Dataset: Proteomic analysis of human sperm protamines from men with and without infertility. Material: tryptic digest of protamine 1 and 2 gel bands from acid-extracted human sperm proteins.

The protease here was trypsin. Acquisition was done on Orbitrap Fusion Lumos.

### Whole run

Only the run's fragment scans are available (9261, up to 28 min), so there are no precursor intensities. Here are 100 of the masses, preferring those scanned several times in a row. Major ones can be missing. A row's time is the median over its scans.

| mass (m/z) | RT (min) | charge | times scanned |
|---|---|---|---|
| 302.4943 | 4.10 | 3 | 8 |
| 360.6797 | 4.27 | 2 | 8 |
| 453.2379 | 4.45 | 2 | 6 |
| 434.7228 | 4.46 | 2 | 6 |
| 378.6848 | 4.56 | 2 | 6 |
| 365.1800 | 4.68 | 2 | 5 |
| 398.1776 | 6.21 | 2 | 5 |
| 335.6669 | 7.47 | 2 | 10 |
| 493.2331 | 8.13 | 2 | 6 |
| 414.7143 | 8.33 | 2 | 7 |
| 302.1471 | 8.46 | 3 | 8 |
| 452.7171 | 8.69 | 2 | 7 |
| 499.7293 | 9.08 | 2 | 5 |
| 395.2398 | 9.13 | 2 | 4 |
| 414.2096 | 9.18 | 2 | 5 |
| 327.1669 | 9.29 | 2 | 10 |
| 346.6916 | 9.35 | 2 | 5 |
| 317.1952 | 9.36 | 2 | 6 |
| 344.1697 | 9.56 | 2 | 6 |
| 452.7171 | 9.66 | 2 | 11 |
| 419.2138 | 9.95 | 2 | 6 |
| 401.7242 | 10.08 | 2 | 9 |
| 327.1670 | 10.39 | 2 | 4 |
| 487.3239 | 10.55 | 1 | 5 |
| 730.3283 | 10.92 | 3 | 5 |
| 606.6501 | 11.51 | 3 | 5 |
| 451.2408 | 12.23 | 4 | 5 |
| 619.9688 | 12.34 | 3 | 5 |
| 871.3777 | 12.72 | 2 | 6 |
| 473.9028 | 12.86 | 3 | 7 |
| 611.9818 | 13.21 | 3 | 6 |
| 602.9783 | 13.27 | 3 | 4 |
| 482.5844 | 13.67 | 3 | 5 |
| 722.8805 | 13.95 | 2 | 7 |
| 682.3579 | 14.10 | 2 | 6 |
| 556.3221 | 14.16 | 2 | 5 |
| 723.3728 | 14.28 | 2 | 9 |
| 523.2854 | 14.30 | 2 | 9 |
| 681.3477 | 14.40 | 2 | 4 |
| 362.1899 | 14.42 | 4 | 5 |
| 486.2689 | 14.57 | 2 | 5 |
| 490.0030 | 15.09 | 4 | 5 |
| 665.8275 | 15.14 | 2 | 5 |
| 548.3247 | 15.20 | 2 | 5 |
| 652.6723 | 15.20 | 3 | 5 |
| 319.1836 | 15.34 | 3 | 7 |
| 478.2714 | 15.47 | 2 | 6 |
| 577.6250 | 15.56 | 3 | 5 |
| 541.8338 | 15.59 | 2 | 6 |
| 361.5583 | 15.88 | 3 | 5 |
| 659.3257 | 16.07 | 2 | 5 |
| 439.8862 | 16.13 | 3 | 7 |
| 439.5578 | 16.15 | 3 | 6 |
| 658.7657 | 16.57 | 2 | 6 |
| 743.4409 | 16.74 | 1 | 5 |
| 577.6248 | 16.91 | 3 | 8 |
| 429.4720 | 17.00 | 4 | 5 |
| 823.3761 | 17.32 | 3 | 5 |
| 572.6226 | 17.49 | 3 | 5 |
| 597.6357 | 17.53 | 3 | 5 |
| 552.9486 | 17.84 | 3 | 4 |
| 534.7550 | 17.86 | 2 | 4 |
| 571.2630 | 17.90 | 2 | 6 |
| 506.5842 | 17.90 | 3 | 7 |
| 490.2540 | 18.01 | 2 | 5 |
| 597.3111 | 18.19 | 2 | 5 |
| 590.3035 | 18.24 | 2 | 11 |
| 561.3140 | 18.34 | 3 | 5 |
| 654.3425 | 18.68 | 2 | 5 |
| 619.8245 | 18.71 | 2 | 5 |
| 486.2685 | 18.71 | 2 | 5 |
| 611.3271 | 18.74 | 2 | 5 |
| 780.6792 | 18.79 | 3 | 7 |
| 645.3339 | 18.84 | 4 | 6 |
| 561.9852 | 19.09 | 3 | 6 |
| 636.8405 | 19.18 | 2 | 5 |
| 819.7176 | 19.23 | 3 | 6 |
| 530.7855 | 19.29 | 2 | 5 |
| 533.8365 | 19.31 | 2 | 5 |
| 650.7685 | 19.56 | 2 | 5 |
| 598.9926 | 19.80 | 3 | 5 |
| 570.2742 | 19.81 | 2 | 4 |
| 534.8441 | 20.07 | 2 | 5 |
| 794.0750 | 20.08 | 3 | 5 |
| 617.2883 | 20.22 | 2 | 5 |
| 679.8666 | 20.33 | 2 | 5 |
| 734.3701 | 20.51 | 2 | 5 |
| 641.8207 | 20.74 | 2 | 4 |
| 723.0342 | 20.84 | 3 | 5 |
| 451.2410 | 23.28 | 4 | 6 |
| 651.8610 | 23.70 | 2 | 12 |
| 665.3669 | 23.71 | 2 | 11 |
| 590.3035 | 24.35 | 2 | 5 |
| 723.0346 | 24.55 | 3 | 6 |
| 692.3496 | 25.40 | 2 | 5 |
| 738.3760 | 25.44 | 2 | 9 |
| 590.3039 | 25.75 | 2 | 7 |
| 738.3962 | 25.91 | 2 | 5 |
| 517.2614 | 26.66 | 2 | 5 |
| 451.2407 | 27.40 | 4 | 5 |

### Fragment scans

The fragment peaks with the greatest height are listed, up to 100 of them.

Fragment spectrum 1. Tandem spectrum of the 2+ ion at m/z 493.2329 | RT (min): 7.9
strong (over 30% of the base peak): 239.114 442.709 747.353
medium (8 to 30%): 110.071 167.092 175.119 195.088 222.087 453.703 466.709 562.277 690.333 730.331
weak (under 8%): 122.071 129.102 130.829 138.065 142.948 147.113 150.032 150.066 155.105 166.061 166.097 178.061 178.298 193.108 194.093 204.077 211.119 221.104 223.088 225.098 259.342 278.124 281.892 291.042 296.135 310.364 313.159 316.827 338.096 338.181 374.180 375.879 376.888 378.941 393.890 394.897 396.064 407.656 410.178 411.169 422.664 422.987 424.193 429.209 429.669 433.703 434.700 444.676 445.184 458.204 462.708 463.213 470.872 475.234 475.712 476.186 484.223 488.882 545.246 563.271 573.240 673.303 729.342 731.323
Sequences that fit:
* THGQSHYR: very strong, 99%
Protein: Protamine-2 (PRM2, P04554)
Fragment annotation:
747.353  y(6)
239.114  b(2)
442.709  y(7)++
195.088  int(HG)
167.092  int(HG-CO)
175.119  y(1)
110.071  Imm-H
690.333  y(5)
562.277  y(4)
730.331  y(6)-NH3
211.119  a(2)
484.223  precursor-H2O++
296.135  b(3)
338.181  y(2)
221.104  b(2)-H2O
374.180  y(6)++
433.703  y(7)-H2O++
410.178  int(HGQS)
278.124  b(3)-H2O
729.342  y(6)-H2O
673.303  y(5)-NH3
545.246  y(4)-NH3
225.098  int(SH)
424.193  b(4)

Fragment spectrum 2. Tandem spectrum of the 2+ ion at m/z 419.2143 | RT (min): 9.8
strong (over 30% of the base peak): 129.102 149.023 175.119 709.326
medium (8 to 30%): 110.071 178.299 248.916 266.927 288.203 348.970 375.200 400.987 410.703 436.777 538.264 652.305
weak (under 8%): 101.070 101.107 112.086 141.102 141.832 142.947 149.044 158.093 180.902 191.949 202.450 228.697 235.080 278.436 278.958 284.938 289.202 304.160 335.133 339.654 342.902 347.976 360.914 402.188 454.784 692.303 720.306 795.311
Sequences that fit:
* KGNYAER: very strong, 99%
Protein: Histone H2A type 1-A (H2AC1, Q96QV6) (or a close relative)
Fragment annotation:
709.326  y(6)
175.119  y(1)
652.305  y(5)
410.703  precursor-NH3++
538.264  y(4)
375.200  y(3)
692.303  y(6)-NH3
335.133  int(GNY)
304.160  y(2)
112.086  Imm-R-NH3
158.093  y(1)-NH3
101.107  a(1)

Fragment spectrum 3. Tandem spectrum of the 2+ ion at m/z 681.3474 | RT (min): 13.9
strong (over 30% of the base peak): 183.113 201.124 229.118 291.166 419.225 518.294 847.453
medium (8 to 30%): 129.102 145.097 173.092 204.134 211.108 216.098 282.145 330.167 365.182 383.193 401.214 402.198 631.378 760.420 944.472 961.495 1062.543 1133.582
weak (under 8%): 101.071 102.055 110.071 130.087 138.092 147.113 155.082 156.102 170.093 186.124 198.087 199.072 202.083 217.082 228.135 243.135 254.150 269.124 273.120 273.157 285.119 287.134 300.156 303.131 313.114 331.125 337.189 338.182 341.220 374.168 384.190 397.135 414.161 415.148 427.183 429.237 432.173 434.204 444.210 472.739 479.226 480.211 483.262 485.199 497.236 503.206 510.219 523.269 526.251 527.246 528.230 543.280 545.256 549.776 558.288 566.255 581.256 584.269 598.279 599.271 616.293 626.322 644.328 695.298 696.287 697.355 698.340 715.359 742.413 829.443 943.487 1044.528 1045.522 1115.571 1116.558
Sequences that fit:
* EVATNSELVQSGK: very strong, 99%
Protein: Keratin, type I cytoskeletal 14 (KRT14, P02533) (or a close relative), a common contaminant
Fragment annotation:
201.124  a(2)
291.166  y(3)
419.225  y(4)
847.453  y(8)
518.294  y(5)
229.118  b(2)
961.495  y(9)
1133.582  y(11)
631.378  y(6)
402.198  y(4)-NH3
1062.543  y(10)
401.214  y(4)-H2O
760.420  y(7)
211.108  b(2)-H2O
282.145  b(3)-H2O
204.134  y(2)
173.092  int(AT)
145.097  int(AT-CO)
216.098  int(TN)
944.472  y(9)-NH3
383.193  b(4)-H2O
330.167  int(SEL)
129.102  y(1)-H2O
202.083  int(NS)
444.210  int(NSEL)
300.156  b(3)
147.113  y(1)
331.125  int(NSE)
155.082  int(AT-H2O)
1116.558  y(11)-NH3
102.055  a(1)
1045.522  y(10)-NH3
1115.571  y(11)-H2O
829.443  y(8)-H2O
199.072  int(SE-H2O)
269.124  int(ATN-H2O)
198.087  int(TN-H2O)
217.082  int(SE)
228.135  int(VQ)
584.269  b(6)-H2O
313.114  int(NSE-H2O)
558.288  y(11)-H2O++
287.134  int(ATN)
497.236  b(5)-H2O
432.173  int(TNSE)
742.413  y(7)-H2O
303.131  int(TNS)
341.220  int(LVQ)
429.237  int(SELV)
130.087  y(1)-NH3
186.124  y(2)-H2O
273.120  int(QSG)
374.168  int(ATNS)
101.071  Imm-Q
472.739  y(9)-NH3++
273.157  y(3)-H2O
285.119  int(TNS-H2O)
243.135  int(EL)
1044.528  y(10)-H2O

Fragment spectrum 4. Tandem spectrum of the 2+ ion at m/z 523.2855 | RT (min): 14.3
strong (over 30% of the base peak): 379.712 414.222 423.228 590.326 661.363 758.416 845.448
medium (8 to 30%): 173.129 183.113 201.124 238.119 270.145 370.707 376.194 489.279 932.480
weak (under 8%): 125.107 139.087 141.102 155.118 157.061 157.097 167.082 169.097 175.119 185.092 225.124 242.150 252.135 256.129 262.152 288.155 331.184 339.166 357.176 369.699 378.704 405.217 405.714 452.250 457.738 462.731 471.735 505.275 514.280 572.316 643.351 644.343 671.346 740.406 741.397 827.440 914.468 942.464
Sequences that fit:
* LSSPATLNSR: very strong, 99%
Protein: Trypsin (P00761, Sus scrofa), a common contaminant
Fragment annotation:
379.712  y(7)++
758.416  y(7)
414.222  y(8)-H2O++
590.326  y(5)
423.228  y(8)++
845.448  y(8)
661.363  y(6)
270.145  b(3)-H2O
932.480  y(9)
238.119  int(SPA-H2O)
183.113  b(2)-H2O
201.124  b(2)
370.707  y(7)-H2O++
489.279  y(4)
173.129  a(2)
376.194  y(3)
185.092  int(SP)
169.097  int(PA)
157.097  int(SP-CO)
256.129  int(SPA)
141.102  int(PA-CO)
914.468  y(9)-H2O
167.082  int(SP-H2O)
514.280  precursor-H2O++
262.152  y(2)
357.176  int(SPAT)
288.155  b(3)
175.119  y(1)
827.440  y(8)-H2O
643.351  y(6)-H2O
740.406  y(7)-H2O
457.738  y(9)-H2O++
331.184  y(6)++
644.343  y(6)-NH3
572.316  y(5)-H2O

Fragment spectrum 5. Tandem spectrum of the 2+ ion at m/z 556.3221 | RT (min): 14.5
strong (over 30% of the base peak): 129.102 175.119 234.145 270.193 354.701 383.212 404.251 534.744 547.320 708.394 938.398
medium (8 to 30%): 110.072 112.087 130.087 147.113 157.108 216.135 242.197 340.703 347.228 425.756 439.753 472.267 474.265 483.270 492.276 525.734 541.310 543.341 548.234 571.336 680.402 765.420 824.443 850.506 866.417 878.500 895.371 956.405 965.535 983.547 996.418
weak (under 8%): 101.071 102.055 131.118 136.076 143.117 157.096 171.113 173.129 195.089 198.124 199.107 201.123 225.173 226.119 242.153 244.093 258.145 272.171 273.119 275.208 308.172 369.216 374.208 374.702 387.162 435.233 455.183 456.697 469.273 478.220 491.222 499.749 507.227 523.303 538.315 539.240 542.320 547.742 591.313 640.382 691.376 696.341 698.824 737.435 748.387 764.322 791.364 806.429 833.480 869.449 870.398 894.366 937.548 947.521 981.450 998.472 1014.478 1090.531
Sequences that fit:
* RLW[+15.9949]VHGLSK: strong, 90%
Protein: Semenogelin-1 (SEMG1, P04279) (or a close relative)
Fragment annotation:
383.212  b(6)++
234.145  y(2)
129.102  y(1)-H2O
270.193  b(2)
354.701  b(5)++
404.251  y(4)
547.320  precursor-H2O++
708.394  b(5)
878.500  b(7)
850.506  a(7)
571.336  b(4)
147.113  y(1)
110.072  Imm-H
765.420  b(6)
824.443  y(7)-H2O
439.753  b(7)++
483.270  b(8)++
474.265  b(8)-H2O++
543.341  a(4)
541.310  y(5)
216.135  y(2)-H2O
242.197  a(2)
680.402  a(5)
130.087  y(1)-NH3
347.228  y(3)
965.535  b(8)
472.267  b(3)
112.087  Imm-R-NH3
173.129  int(LS-CO)
201.123  int(LS)
374.702  b(6)-NH3++
374.208  b(6)-H2O++
258.145  int(GLS)
640.382  y(6)
171.113  int(GL)
195.089  int(HG)
947.521  b(8)-H2O
523.303  y(5)-H2O
308.172  int(HGL)
143.117  int(GL-CO)
748.387  b(6)-NH3

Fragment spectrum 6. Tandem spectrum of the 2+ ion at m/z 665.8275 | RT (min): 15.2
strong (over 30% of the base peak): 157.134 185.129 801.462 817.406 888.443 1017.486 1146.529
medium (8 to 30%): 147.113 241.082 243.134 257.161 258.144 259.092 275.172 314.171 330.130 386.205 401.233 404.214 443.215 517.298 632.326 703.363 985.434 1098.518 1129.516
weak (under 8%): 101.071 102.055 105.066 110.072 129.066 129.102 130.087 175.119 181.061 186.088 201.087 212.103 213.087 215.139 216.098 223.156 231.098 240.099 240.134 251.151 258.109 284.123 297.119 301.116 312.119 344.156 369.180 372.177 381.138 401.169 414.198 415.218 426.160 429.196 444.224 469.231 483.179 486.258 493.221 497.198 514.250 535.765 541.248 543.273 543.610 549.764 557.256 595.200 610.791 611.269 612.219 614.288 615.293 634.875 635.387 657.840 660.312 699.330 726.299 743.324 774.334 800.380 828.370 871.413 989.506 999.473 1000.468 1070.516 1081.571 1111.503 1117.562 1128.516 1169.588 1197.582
Sequences that fit:
* ALEEANADLEQK: very strong, 99%
Protein: Keratin, type I cytoskeletal 27 (KRT27, Q7Z3Y8) (or a close relative), a common contaminant
Fragment annotation:
157.134  a(2)
185.129  b(2)
888.443  y(8)
817.406  y(7)
1017.486  y(9)
1146.529  y(10)
632.326  y(5)
703.363  y(6)
517.298  y(4)
259.092  int(EE)
275.172  y(2)
314.171  b(3)
386.205  y(3)-H2O
404.214  y(3)
258.144  y(2)-NH3
147.113  y(1)
243.134  int(LE)
241.082  int(EE-H2O)
1129.516  y(10)-H2O isotope
443.215  b(4)
330.130  int(EEA)
257.161  y(2)-H2O
1128.516  y(10)-H2O
312.119  int(EEA-H2O)
186.088  int(AN)
129.102  y(1)-H2O
231.098  int(EE-CO)
1000.468  y(9)-NH3
102.055  Imm-E
800.380  y(7)-NH3
871.413  y(8)-NH3
999.473  y(9)-H2O
215.139  int(LE-CO)
130.087  y(1)-NH3
101.071  Imm-Q
372.177  int(LEE)
615.293  y(5)-NH3
514.250  b(5)
486.258  a(5)
201.087  int(EA)
414.198  int(NADL)
301.116  int(NAD)
415.218  a(4)
258.109  int(EQ)
429.196  int(ADLE)
611.269  b(6)-NH3
699.330  b(7)
240.099  int(EQ-H2O)

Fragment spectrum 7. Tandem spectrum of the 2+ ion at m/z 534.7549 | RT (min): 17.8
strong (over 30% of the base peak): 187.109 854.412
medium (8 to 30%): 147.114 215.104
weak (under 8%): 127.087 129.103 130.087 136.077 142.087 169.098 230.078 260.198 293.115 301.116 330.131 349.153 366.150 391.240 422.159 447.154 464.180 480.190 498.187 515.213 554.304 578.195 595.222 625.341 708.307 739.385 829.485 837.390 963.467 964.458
Sequences that fit:
* DVDNAYMIK: very strong, 99%
Protein: Keratin, type II cytoskeletal 2 epidermal (KRT2, P35908) (or a close relative), a common contaminant
Fragment annotation:
187.109  a(2)
854.412  y(7)
215.104  b(2)
147.114  y(1)
739.385  y(6)
391.240  y(3)
260.198  y(2)
554.304  y(4)
464.180  int(DNAY)
301.116  int(DNA)
625.341  y(5)
130.087  y(1)-NH3
330.131  b(3)
837.390  y(7)-NH3
230.078  int(DN)
515.213  b(5)
129.103  y(1)-H2O
349.153  int(NAY)
136.077  Imm-Y
480.190  int(NAYM)
498.187  b(5)-NH3
366.150  int(AYM)

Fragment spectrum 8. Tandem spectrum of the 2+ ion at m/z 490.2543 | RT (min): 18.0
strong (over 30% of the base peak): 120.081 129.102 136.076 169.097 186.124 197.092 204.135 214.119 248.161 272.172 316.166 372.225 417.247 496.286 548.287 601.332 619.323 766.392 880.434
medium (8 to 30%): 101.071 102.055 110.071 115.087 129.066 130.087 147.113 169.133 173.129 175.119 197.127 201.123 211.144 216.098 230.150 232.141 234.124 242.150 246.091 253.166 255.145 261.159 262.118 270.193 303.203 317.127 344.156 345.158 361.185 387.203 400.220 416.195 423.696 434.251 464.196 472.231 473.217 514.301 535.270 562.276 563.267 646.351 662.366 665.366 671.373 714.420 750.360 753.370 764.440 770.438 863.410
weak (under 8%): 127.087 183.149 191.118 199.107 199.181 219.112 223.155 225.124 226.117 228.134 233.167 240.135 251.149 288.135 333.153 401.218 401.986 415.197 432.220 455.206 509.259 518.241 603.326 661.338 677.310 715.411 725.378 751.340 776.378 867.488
Sequences that fit:
* VNFAMNVGK: very strong, 99%
Protein: Pyruvate kinase PKM (PKM, P14618)
Fragment annotation:
214.119  b(2)
766.392  y(7)
619.323  y(6)
548.287  y(5)
120.081  Imm-F
204.135  y(2)
197.092  b(2)-NH3
880.434  y(8)
129.102  y(1)-H2O
186.124  a(2)
417.247  y(4)
303.203  y(3)
147.113  y(1)
863.410  y(8)-NH3
246.091  int(MN)
234.124  int(NF-CO)
361.185  b(3)
317.127  int(AMN)
130.087  y(1)-NH3
464.196  int(NFAM)
563.267  b(5)
262.118  int(NF)
535.270  a(5)
345.158  int(MNV)
416.195  int(AMNV)
400.220  y(4)-NH3
432.220  b(4)
677.310  b(6)
415.197  b(4)-NH3
219.112  int(FA)
191.118  int(FA-CO)
776.378  b(7)

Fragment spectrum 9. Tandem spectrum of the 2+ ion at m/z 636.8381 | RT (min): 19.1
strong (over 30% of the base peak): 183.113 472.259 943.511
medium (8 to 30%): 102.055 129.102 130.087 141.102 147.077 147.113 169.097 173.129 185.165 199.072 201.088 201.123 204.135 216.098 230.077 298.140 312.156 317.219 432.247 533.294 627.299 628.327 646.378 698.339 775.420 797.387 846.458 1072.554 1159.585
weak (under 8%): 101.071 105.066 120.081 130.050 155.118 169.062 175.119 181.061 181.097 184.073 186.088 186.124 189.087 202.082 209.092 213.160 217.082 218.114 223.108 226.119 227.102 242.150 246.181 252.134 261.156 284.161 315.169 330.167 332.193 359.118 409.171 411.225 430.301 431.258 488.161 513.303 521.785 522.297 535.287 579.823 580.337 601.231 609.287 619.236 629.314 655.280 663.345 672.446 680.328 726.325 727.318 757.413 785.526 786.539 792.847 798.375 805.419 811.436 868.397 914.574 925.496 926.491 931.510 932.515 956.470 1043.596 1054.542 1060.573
Sequences that fit:
* LSEPAELTDAVK: very strong, 99%
Protein: Prostate-specific antigen (KLK3, P07288)
Fragment annotation:
943.511  y(9)
472.259  y(9)++
183.113  b(2)-H2O
846.458  y(8)
102.055  Imm-E
312.156  b(3)-H2O
646.378  y(6)
775.420  y(7)
533.294  y(5)
201.123  b(2)
129.102  y(1)-H2O
147.113  y(1)
317.219  y(3)
173.129  a(2)
199.072  int(SE-H2O)
1159.585  y(11)
169.097  int(PA)
298.140  int(EPA)
201.088  int(AE)
1072.554  y(10)
627.299  b(6)
141.102  int(PA-CO)
130.087  y(1)-NH3
432.247  y(4)
628.327  precursor-NH3++
411.225  int(PAEL)
209.092  int(EP-H2O)
217.082  int(SE)
1054.542  y(10)-H2O
757.413  y(7)-H2O
609.287  b(6)-H2O
246.181  y(2)
189.087  int(SE-CO)
926.491  y(9)-NH3
925.496  y(9)-H2O
330.167  b(3)
227.102  int(EP)

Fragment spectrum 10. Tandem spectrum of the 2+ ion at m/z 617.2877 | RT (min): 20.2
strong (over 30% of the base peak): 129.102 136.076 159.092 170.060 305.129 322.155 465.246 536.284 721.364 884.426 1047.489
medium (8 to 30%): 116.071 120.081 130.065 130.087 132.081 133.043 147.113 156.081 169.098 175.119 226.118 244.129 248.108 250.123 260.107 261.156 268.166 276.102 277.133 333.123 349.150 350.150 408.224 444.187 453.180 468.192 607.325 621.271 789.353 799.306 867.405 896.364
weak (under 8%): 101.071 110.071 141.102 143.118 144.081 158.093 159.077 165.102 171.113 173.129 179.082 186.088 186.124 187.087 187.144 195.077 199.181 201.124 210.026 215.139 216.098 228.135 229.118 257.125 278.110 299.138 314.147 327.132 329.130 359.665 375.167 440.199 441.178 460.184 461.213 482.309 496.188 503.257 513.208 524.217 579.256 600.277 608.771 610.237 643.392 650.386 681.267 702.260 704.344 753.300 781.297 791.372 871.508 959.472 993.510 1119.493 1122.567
Sequences that fit:
* WYYNAAGFNK: very strong, 99%
Protein: Cytochrome b-c1 complex subunit 7 (UQCRB, P14927)
Fragment annotation:
322.155  a(2)
884.426  y(8)
159.092  Imm-W
721.364  y(7)
1047.489  y(9)
465.246  y(4)
129.102  y(1)-H2O
136.076  Imm-Y
536.284  y(5)
120.081  Imm-F
261.156  y(2)
607.325  y(6)
350.150  b(2)
147.113  y(1)
408.224  y(3)
349.150  int(YNA)
244.129  y(2)-NH3
867.405  y(8)-NH3
130.087  y(1)-NH3
608.771  precursor-NH3++
513.208  b(3)
681.267  b(5)-NH3
186.088  int(NA)
299.138  int(YY-CO)
257.125  int(NAA)
314.147  int(NAAG)
441.178  int(YYN)
158.093  int(NA-CO)
327.132  int(YY)

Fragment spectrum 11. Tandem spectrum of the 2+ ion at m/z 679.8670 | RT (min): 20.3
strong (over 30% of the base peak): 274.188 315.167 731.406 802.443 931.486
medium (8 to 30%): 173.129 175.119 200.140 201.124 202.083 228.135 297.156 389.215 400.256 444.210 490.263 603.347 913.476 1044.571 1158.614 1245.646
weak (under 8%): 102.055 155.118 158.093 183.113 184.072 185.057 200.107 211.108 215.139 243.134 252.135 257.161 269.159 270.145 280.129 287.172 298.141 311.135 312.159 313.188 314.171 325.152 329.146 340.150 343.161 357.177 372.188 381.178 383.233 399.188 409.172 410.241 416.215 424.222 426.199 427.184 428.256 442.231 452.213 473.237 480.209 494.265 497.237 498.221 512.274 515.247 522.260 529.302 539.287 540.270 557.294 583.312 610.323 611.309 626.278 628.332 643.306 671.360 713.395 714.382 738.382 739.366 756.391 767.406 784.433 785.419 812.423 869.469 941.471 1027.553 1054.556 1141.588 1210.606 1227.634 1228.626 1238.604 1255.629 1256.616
Sequences that fit:
* ISNLEAQITDVR: very strong, 99%
Protein: Keratin, type I cytoskeletal 9 (KRT9, P35527) (or a close relative), a common contaminant
Fragment annotation:
802.443  y(7)
931.486  y(8)
274.188  y(2)
315.167  b(3)
731.406  y(6)
1044.571  y(9)
603.347  y(5)
490.263  y(4)
297.156  b(3)-H2O
200.140  int(NL-CO)
1245.646  y(11)
202.083  int(SN)
1158.614  y(10)
175.119  y(1)
201.124  b(2)
228.135  int(NL)
173.129  a(2)
444.210  int(SNLE)
389.215  y(3)
913.476  y(8)-H2O
357.177  int(NLE)
243.134  int(LE)
714.382  y(6)-NH3
183.113  b(2)-H2O
1228.626  y(11)-NH3
557.294  b(5)
713.395  y(6)-H2O
540.270  b(5)-NH3
785.419  y(7)-NH3
756.391  b(7)
1141.588  y(10)-NH3
287.172  a(3)
298.141  b(3)-NH3
628.332  b(6)
1227.634  y(11)-H2O
314.171  int(LEA)
215.139  int(IT)
329.146  int(EAQ)
739.366  b(7)-NH3
257.161  y(2)-NH3
539.287  b(5)-H2O
311.135  int(EAQ-H2O)
611.309  b(6)-NH3
473.237  y(4)-NH3
442.231  int(LEAQ)
529.302  a(5)
610.323  b(6)-H2O
313.188  int(AQI)
184.072  int(SN-H2O)
671.360  precursor-NH3++
102.055  Imm-E
372.188  y(3)-NH3
410.241  b(4)-H2O
784.433  y(7)-H2O
158.093  y(1)-NH3
869.469  b(8)
738.382  b(7)-H2O
1027.553  y(9)-NH3

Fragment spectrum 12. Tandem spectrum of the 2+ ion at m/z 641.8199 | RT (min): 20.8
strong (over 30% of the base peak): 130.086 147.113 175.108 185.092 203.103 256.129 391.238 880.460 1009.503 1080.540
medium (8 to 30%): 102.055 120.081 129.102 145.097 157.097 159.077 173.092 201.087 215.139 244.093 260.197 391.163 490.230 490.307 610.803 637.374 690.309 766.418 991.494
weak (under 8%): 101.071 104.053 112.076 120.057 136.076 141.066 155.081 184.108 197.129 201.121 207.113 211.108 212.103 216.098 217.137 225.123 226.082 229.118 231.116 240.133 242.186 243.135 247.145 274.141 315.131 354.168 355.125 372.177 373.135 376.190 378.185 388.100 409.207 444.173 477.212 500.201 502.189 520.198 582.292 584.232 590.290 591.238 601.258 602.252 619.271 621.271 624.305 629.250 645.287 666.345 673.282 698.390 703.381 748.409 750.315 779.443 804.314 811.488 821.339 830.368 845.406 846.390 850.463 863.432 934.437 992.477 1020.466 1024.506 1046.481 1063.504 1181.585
Sequences that fit:
* TTAENEFVMLK: very strong, 99%
Protein: Keratin, type II cytoskeletal 5 (KRT5, P13647) (or a close relative), a common contaminant
Fragment annotation:
1080.540  y(9)
175.108  a(2)
130.086  y(1)-NH3
185.092  b(2)-H2O
880.460  y(7)
1009.503  y(8)
391.238  y(3)
203.103  b(2)
256.129  b(3)-H2O
147.113  y(1)
637.374  y(5)
490.307  y(4)
129.102  y(1)-H2O
260.197  y(2)
766.418  y(6)
173.092  int(TA)
391.163  int(NEF)
120.081  Imm-F
201.087  int(AE)
490.230  int(NEFV)
102.055  Imm-E
244.093  int(EN)
991.494  y(8)-H2O
145.097  int(TA-CO)
444.173  int(AENE)
1181.585  y(10)
863.432  y(7)-NH3
216.098  int(EN-CO)
155.081  int(TA-H2O)
378.185  int(FVM)
992.477  y(8)-NH3
373.135  int(ENE)
315.131  int(AEN)
274.141  b(3)
376.190  int(EFV)
355.125  int(ENE-H2O)
748.409  y(6)-H2O
226.082  int(EN-H2O)
1063.504  y(9)-NH3
242.186  y(2)-H2O
247.145  int(FV)
582.292  y(10)-H2O++
500.201  b(5)-NH3
231.116  int(VM)
104.053  Imm-M

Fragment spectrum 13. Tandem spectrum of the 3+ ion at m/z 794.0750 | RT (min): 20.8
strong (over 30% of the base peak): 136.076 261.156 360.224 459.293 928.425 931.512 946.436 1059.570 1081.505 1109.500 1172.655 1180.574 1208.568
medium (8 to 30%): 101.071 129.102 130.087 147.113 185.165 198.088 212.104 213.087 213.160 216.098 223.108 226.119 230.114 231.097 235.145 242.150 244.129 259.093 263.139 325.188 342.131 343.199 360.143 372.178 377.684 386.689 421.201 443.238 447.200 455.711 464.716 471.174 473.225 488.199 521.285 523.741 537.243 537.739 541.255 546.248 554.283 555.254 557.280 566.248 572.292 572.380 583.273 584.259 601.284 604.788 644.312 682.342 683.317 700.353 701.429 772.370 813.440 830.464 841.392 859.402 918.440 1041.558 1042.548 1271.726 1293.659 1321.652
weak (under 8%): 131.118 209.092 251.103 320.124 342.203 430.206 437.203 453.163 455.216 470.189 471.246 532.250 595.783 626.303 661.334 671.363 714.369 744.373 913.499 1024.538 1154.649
Sequences that fit:
* GRTQGGSQSSYVLQTEELVVNK: very strong, 99%
Protein: Semenogelin-2 (SEMG2, Q02383)
Fragment annotation:
136.076  Imm-Y
1109.500  b(11)
261.156  y(2)
360.224  y(3)
1208.568  b(12)
931.512  y(8)
946.436  b(10)
928.425  b(10)-H2O
1180.574  a(12)
459.293  y(4)
1081.505  a(11)
1172.655  y(10)
1059.570  y(9)
830.464  y(7)
1042.548  y(9)-NH3
772.370  b(8)
129.102  y(1)-H2O
1321.652  b(13)
546.248  b(11)-H2O++
360.143  int(TEE)
473.225  int(TEEL)
572.380  y(5)
242.150  int(LQ)
147.113  y(1)
464.716  b(10)-H2O++
244.129  y(2)-NH3
1293.659  a(13)
644.312  b(7)
101.071  Imm-Q
918.440  a(10)
859.402  b(9)
557.280  b(6)
230.114  int(TQ)
1041.558  y(9)-H2O
235.145  int(YV-CO)
185.165  int(VL-CO)
343.199  y(3)-NH3
555.254  b(11)++
213.160  int(VL)
231.097  int(TE)
443.238  b(4)
372.178  int(EEL)
521.285  y(9)-H2O++
813.440  y(7)-NH3
386.689  b(8)++
1271.726  y(11)
216.098  int(SQ)
259.093  int(EE)
377.684  b(8)-H2O++
488.199  int(QTEE)
198.088  int(SQ-H2O)
604.788  b(12)++
212.104  int(TQ-H2O)
841.392  b(9)-H2O
130.087  y(1)-NH3
342.131  int(TEE-H2O)
223.108  int(SY-CO)
421.201  b(9)-H2O++
213.087  int(TE-H2O)
263.139  int(YV)
595.783  b(12)-H2O++
251.103  int(SY)
744.373  a(8)
661.334  b(13)++
342.203  int(ELV)
430.206  b(9)++
913.499  y(8)-H2O
471.246  int(EELV)
1154.649  y(10)-H2O
437.203  int(SSYV)
626.303  b(7)-H2O

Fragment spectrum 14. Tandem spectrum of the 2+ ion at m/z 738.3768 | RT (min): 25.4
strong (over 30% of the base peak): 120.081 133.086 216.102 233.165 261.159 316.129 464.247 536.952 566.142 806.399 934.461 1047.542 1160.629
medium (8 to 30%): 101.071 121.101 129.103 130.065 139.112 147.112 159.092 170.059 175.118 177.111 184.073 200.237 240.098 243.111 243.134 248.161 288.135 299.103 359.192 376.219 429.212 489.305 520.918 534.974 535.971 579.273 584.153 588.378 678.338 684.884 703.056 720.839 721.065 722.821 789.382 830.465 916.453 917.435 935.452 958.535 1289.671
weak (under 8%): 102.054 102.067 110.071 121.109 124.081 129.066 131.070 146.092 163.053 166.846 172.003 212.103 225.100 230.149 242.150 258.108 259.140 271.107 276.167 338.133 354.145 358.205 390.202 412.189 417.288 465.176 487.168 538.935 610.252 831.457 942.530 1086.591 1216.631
Sequences that fit:
* WELLQQVDTSTR: very strong, 99%
Protein: Keratin, type II cytoskeletal 1 (KRT1, P04264) (or a close relative), a common contaminant
Fragment annotation:
316.129  b(2)
934.461  y(8)
1047.542  y(9)
464.247  y(4)
806.399  y(7)
1160.629  y(10)
159.092  Imm-W
579.273  y(5)
288.135  a(2)
429.212  b(3)
917.435  y(8)-NH3
678.338  y(6)
1289.671  y(11)
175.118  y(1)
101.071  Imm-Q
916.453  y(8)-H2O
276.167  y(2)
102.054  Imm-E
259.140  y(2)-NH3
Apparently also in the isolation window: FLEQQNQVLQTK, charge 2, m/z 738.39; its peaks: y(1) 147.112, y(2) 248.161, b(2) 261.159, y(3) 376.219, b(3) 390.202, y(4) 489.305, y(8) 958.535, y(9) 1086.591

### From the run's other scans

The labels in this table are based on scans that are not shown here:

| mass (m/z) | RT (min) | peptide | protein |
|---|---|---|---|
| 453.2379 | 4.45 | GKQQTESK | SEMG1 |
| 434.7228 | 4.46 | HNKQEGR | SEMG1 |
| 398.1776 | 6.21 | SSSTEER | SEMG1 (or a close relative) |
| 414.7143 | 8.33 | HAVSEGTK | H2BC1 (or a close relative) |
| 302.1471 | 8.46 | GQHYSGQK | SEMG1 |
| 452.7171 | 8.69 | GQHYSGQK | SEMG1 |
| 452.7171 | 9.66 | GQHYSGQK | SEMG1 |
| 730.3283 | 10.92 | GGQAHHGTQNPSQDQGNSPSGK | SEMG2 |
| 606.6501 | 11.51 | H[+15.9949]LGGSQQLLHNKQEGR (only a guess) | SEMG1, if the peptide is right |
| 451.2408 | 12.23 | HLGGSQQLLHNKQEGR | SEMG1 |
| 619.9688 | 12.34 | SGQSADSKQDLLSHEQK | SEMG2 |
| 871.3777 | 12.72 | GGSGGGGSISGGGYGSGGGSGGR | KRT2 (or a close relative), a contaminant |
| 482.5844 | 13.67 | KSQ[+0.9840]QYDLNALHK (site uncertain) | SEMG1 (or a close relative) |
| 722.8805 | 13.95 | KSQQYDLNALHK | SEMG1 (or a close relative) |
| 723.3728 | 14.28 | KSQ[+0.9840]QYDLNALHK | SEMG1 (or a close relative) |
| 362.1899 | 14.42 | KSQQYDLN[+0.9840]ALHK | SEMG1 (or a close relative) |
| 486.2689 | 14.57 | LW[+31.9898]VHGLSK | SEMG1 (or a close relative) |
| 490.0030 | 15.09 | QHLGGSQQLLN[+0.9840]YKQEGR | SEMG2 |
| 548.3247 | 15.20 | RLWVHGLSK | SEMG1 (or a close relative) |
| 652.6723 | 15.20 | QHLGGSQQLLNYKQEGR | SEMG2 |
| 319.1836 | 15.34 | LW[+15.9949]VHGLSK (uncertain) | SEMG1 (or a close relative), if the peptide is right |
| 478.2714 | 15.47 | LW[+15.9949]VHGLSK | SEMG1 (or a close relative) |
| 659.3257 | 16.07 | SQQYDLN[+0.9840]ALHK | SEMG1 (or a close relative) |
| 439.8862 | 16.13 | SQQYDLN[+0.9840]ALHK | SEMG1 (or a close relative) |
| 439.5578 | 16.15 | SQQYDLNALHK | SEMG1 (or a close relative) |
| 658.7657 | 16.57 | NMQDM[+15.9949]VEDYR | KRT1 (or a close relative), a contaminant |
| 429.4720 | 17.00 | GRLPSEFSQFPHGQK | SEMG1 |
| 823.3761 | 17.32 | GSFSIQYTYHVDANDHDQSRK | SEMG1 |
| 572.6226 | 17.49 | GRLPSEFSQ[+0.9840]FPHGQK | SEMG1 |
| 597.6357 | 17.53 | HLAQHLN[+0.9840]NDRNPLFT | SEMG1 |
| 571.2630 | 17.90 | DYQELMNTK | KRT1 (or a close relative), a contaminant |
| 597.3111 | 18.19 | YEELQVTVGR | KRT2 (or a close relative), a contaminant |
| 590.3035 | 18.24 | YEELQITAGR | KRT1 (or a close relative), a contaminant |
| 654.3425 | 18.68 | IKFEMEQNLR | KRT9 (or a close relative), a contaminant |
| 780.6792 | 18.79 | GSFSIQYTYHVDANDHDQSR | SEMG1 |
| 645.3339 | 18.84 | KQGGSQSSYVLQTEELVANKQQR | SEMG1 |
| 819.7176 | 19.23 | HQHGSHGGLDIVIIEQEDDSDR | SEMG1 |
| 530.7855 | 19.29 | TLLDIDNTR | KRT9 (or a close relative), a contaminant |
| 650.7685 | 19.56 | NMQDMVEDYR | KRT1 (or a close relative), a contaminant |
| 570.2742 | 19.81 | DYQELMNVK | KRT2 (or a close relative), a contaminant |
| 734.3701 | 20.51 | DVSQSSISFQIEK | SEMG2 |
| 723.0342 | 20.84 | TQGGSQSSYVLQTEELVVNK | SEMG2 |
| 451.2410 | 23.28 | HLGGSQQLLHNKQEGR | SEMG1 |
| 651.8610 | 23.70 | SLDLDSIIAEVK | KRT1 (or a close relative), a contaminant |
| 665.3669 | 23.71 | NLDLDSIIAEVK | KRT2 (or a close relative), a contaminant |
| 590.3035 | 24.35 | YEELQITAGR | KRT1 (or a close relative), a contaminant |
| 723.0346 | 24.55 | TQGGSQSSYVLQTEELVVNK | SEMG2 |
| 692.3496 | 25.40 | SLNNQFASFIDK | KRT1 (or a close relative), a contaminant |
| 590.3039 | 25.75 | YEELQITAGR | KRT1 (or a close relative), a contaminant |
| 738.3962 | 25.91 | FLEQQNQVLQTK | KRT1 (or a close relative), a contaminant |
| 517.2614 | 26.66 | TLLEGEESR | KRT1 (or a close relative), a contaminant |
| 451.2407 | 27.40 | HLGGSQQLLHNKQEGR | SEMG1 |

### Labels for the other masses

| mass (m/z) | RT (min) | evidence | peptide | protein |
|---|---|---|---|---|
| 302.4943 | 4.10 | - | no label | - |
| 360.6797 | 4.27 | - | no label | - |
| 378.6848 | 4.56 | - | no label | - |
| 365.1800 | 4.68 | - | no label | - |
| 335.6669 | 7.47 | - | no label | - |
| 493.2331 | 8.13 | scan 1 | THGQSHYR | PRM2 |
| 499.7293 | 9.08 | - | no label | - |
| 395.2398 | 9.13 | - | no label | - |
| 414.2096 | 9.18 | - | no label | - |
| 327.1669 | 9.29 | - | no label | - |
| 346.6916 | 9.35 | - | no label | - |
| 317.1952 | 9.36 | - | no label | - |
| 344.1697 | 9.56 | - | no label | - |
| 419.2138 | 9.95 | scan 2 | KGNYAER | H2AC1 (or a close relative) |
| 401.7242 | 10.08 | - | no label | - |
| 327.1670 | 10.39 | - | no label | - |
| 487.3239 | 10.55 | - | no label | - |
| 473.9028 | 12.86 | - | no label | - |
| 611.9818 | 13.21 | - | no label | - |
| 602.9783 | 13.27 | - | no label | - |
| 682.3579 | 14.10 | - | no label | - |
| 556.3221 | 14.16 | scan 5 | RLW[+15.9949]VHGLSK | SEMG1 (or a close relative) |
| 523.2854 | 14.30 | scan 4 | LSSPATLNSR | Trypsin (P00761) of Sus scrofa, a contaminant |
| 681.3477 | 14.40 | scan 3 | EVATNSELVQSGK | KRT14 (or a close relative), a contaminant |
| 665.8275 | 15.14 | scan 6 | ALEEANADLEQK | KRT27 (or a close relative), a contaminant |
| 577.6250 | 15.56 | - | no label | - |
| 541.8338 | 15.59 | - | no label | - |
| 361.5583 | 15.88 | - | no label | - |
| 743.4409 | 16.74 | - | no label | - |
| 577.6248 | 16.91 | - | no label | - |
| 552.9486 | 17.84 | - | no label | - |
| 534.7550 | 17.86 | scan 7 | DVDNAYMIK | KRT2 (or a close relative), a contaminant |
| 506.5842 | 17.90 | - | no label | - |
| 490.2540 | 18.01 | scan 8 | VNFAMNVGK | PKM |
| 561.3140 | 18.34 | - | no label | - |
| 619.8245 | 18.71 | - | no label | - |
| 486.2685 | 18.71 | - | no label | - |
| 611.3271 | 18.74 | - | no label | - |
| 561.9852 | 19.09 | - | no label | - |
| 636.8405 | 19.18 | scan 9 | LSEPAELTDAVK | KLK3 |
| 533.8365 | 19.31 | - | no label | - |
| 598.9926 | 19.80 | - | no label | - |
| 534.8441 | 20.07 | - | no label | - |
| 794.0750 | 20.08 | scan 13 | GRTQGGSQSSYVLQTEELVVNK | SEMG2 |
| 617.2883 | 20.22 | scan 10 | WYYNAAGFNK | UQCRB |
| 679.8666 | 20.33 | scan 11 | ISNLEAQITDVR | KRT9 (or a close relative), a contaminant |
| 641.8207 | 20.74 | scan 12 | TTAENEFVMLK | KRT5 (or a close relative), a contaminant |
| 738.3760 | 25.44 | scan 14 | WELLQQVDTSTR | KRT1 (or a close relative), a contaminant |

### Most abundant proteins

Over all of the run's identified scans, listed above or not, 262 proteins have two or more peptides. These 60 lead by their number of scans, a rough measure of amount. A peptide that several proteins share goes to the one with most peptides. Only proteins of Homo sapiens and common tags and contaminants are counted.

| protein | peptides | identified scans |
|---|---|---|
| Semenogelin-1 (SEMG1, P04279) | 144 | 809 |
| Semenogelin-2 (SEMG2, Q02383) | 118 | 403 |
| Keratin, type II cytoskeletal 1 (KRT1, P04264), a common contaminant | 88 | 321 |
| Keratin, type II cytoskeletal 2 epidermal (KRT2, P35908), a common contaminant | 68 | 184 |
| Keratin, type I cytoskeletal 9 (KRT9, P35527), a common contaminant | 63 | 180 |
| Keratin, type I cytoskeletal 10 (KRT10, P13645), a common contaminant | 49 | 138 |
| Desmoplakin (DSP, P15924) | 86 | 130 |
| Keratin, type I cytoskeletal 16 (KRT16, P08779), a common contaminant | 39 | 101 |
| Keratin, type II cytoskeletal 5 (KRT5, P13647), a common contaminant | 28 | 55 |
| Keratin, type II cytoskeletal 6A (KRT6A, P02538), a common contaminant | 27 | 53 |
| Keratin, type I cytoskeletal 14 (KRT14, P02533), a common contaminant | 21 | 45 |
| Histone H2B type 1-A (H2BC1, Q96A08) | 13 | 43 |
| Protamine-2 (PRM2, P04554) | 12 | 39 |
| Beta-lactoglobulin (LGB, P02754, Bos taurus), a common contaminant | 19 | 38 |
| Trypsin (P00761, Sus scrofa), a common contaminant | 16 | 38 |
| Heat shock protein beta-1 (HSPB1, P04792) | 20 | 33 |
| Hornerin (HRNR, Q86YZ3), a common contaminant | 20 | 33 |
| Protein S100-A9 (S100A9, P06702) | 11 | 33 |
| Junction plakoglobin (JUP, P14923) | 21 | 32 |
| Histone H4 (H4C1, P62805) | 12 | 32 |
| Histone H2A type 1-A (H2AC1, Q96QV6) (or a close relative) | 17 | 30 |
| Keratin, type II cytoskeletal 71 (KRT71, Q3SY84), a common contaminant | 17 | 30 |
| Heat shock-related 70 kDa protein 2 (HSPA2, P54652) | 17 | 27 |
| Desmoglein-1 (DSG1, Q02413), a common contaminant | 16 | 27 |
| Keratin, type II cytoskeletal 4 (KRT4, P19013), a common contaminant | 16 | 22 |
| Elongation factor 1-alpha 1 (EEF1A1, P68104) (or a close relative) | 13 | 22 |
| Actin, cytoplasmic 2 (ACTG1, P63261) | 12 | 22 |
| Peptidyl-prolyl cis-trans isomerase A (PPIA, P62937) | 11 | 22 |
| Histone H1t (H1-6, P22492) | 11 | 19 |
| Prolactin-inducible protein (PIP, P12273) | 8 | 19 |
| Protein S100-A8 (S100A8, P05109) | 8 | 19 |
| Keratin, type I cytoskeletal 27 (KRT27, Q7Z3Y8), a common contaminant | 7 | 19 |
| Plakophilin-1 (PKP1, Q13835) | 11 | 18 |
| Prostatic acid phosphatase (ACP3, P15309) | 11 | 18 |
| Keratin, type II cytoskeletal 1b (KRT77, Q7Z794), a common contaminant | 11 | 18 |
| Cathelicidin antimicrobial peptide (CAMP, P49913) | 11 | 17 |
| A-kinase anchor protein 4 (AKAP4, Q5JQC9) | 10 | 17 |
| Y-box-binding protein 2 (YBX2, Q9Y2T7) | 10 | 17 |
| Glyceraldehyde-3-phosphate dehydrogenase (GAPDH, P04406) | 9 | 17 |
| Fibronectin (FN1, P02751) | 11 | 16 |
| Fatty acid-binding protein 5 (FABP5, Q01469) | 9 | 15 |
| Large ribosomal subunit protein eL27 (RPL27, P61353) | 6 | 15 |
| Keratin, type II cytoskeletal 78 (KRT78, Q8N1N4), a common contaminant | 11 | 14 |
| Filaggrin (FLG, P20930), a common contaminant | 11 | 14 |
| Histone H2B type 1-L (H2BC13, Q99880) (or a close relative) | 6 | 14 |
| Uncharacterized protein CXorf51A (CXorf51A, A0A1B0GTR3) | 5 | 14 |
| Alpha-S1-casein (CSN1S1, P02662, Bos taurus), a common contaminant | 8 | 13 |
| Histone H3.3 (H3-3A, P84243) | 7 | 13 |
| Alpha-lactalbumin (LALBA, P00711, Bos taurus), a common contaminant | 6 | 13 |
| Sperm protein associated with the nucleus on the X chromosome B1 (SPANXB1, Q9NS25) | 5 | 13 |
| Keratin, type I cytoskeletal 17 (KRT17, Q04695), a common contaminant | 10 | 12 |
| Prostate-specific antigen (KLK3, P07288) | 8 | 12 |
| 14-3-3 protein sigma (SFN, P31947) | 7 | 12 |
| Galectin-3 (LGALS3, P17931) | 7 | 12 |
| Cytochrome c oxidase subunit 5B, mitochondrial (COX5B, P10606) | 7 | 12 |
| Cystatin-B (CSTB, P04080) | 6 | 12 |
| Beta-casein (CSN2, P02666, Bos taurus), a common contaminant | 6 | 12 |
| Ferritin heavy chain (FTH1, P02794) | 5 | 12 |
| Mesencephalic astrocyte-derived neurotrophic factor (MANF, P55145) | 4 | 12 |
| Protein-glutamine gamma-glutamyltransferase 4 (TGM4, P49221) | 8 | 11 |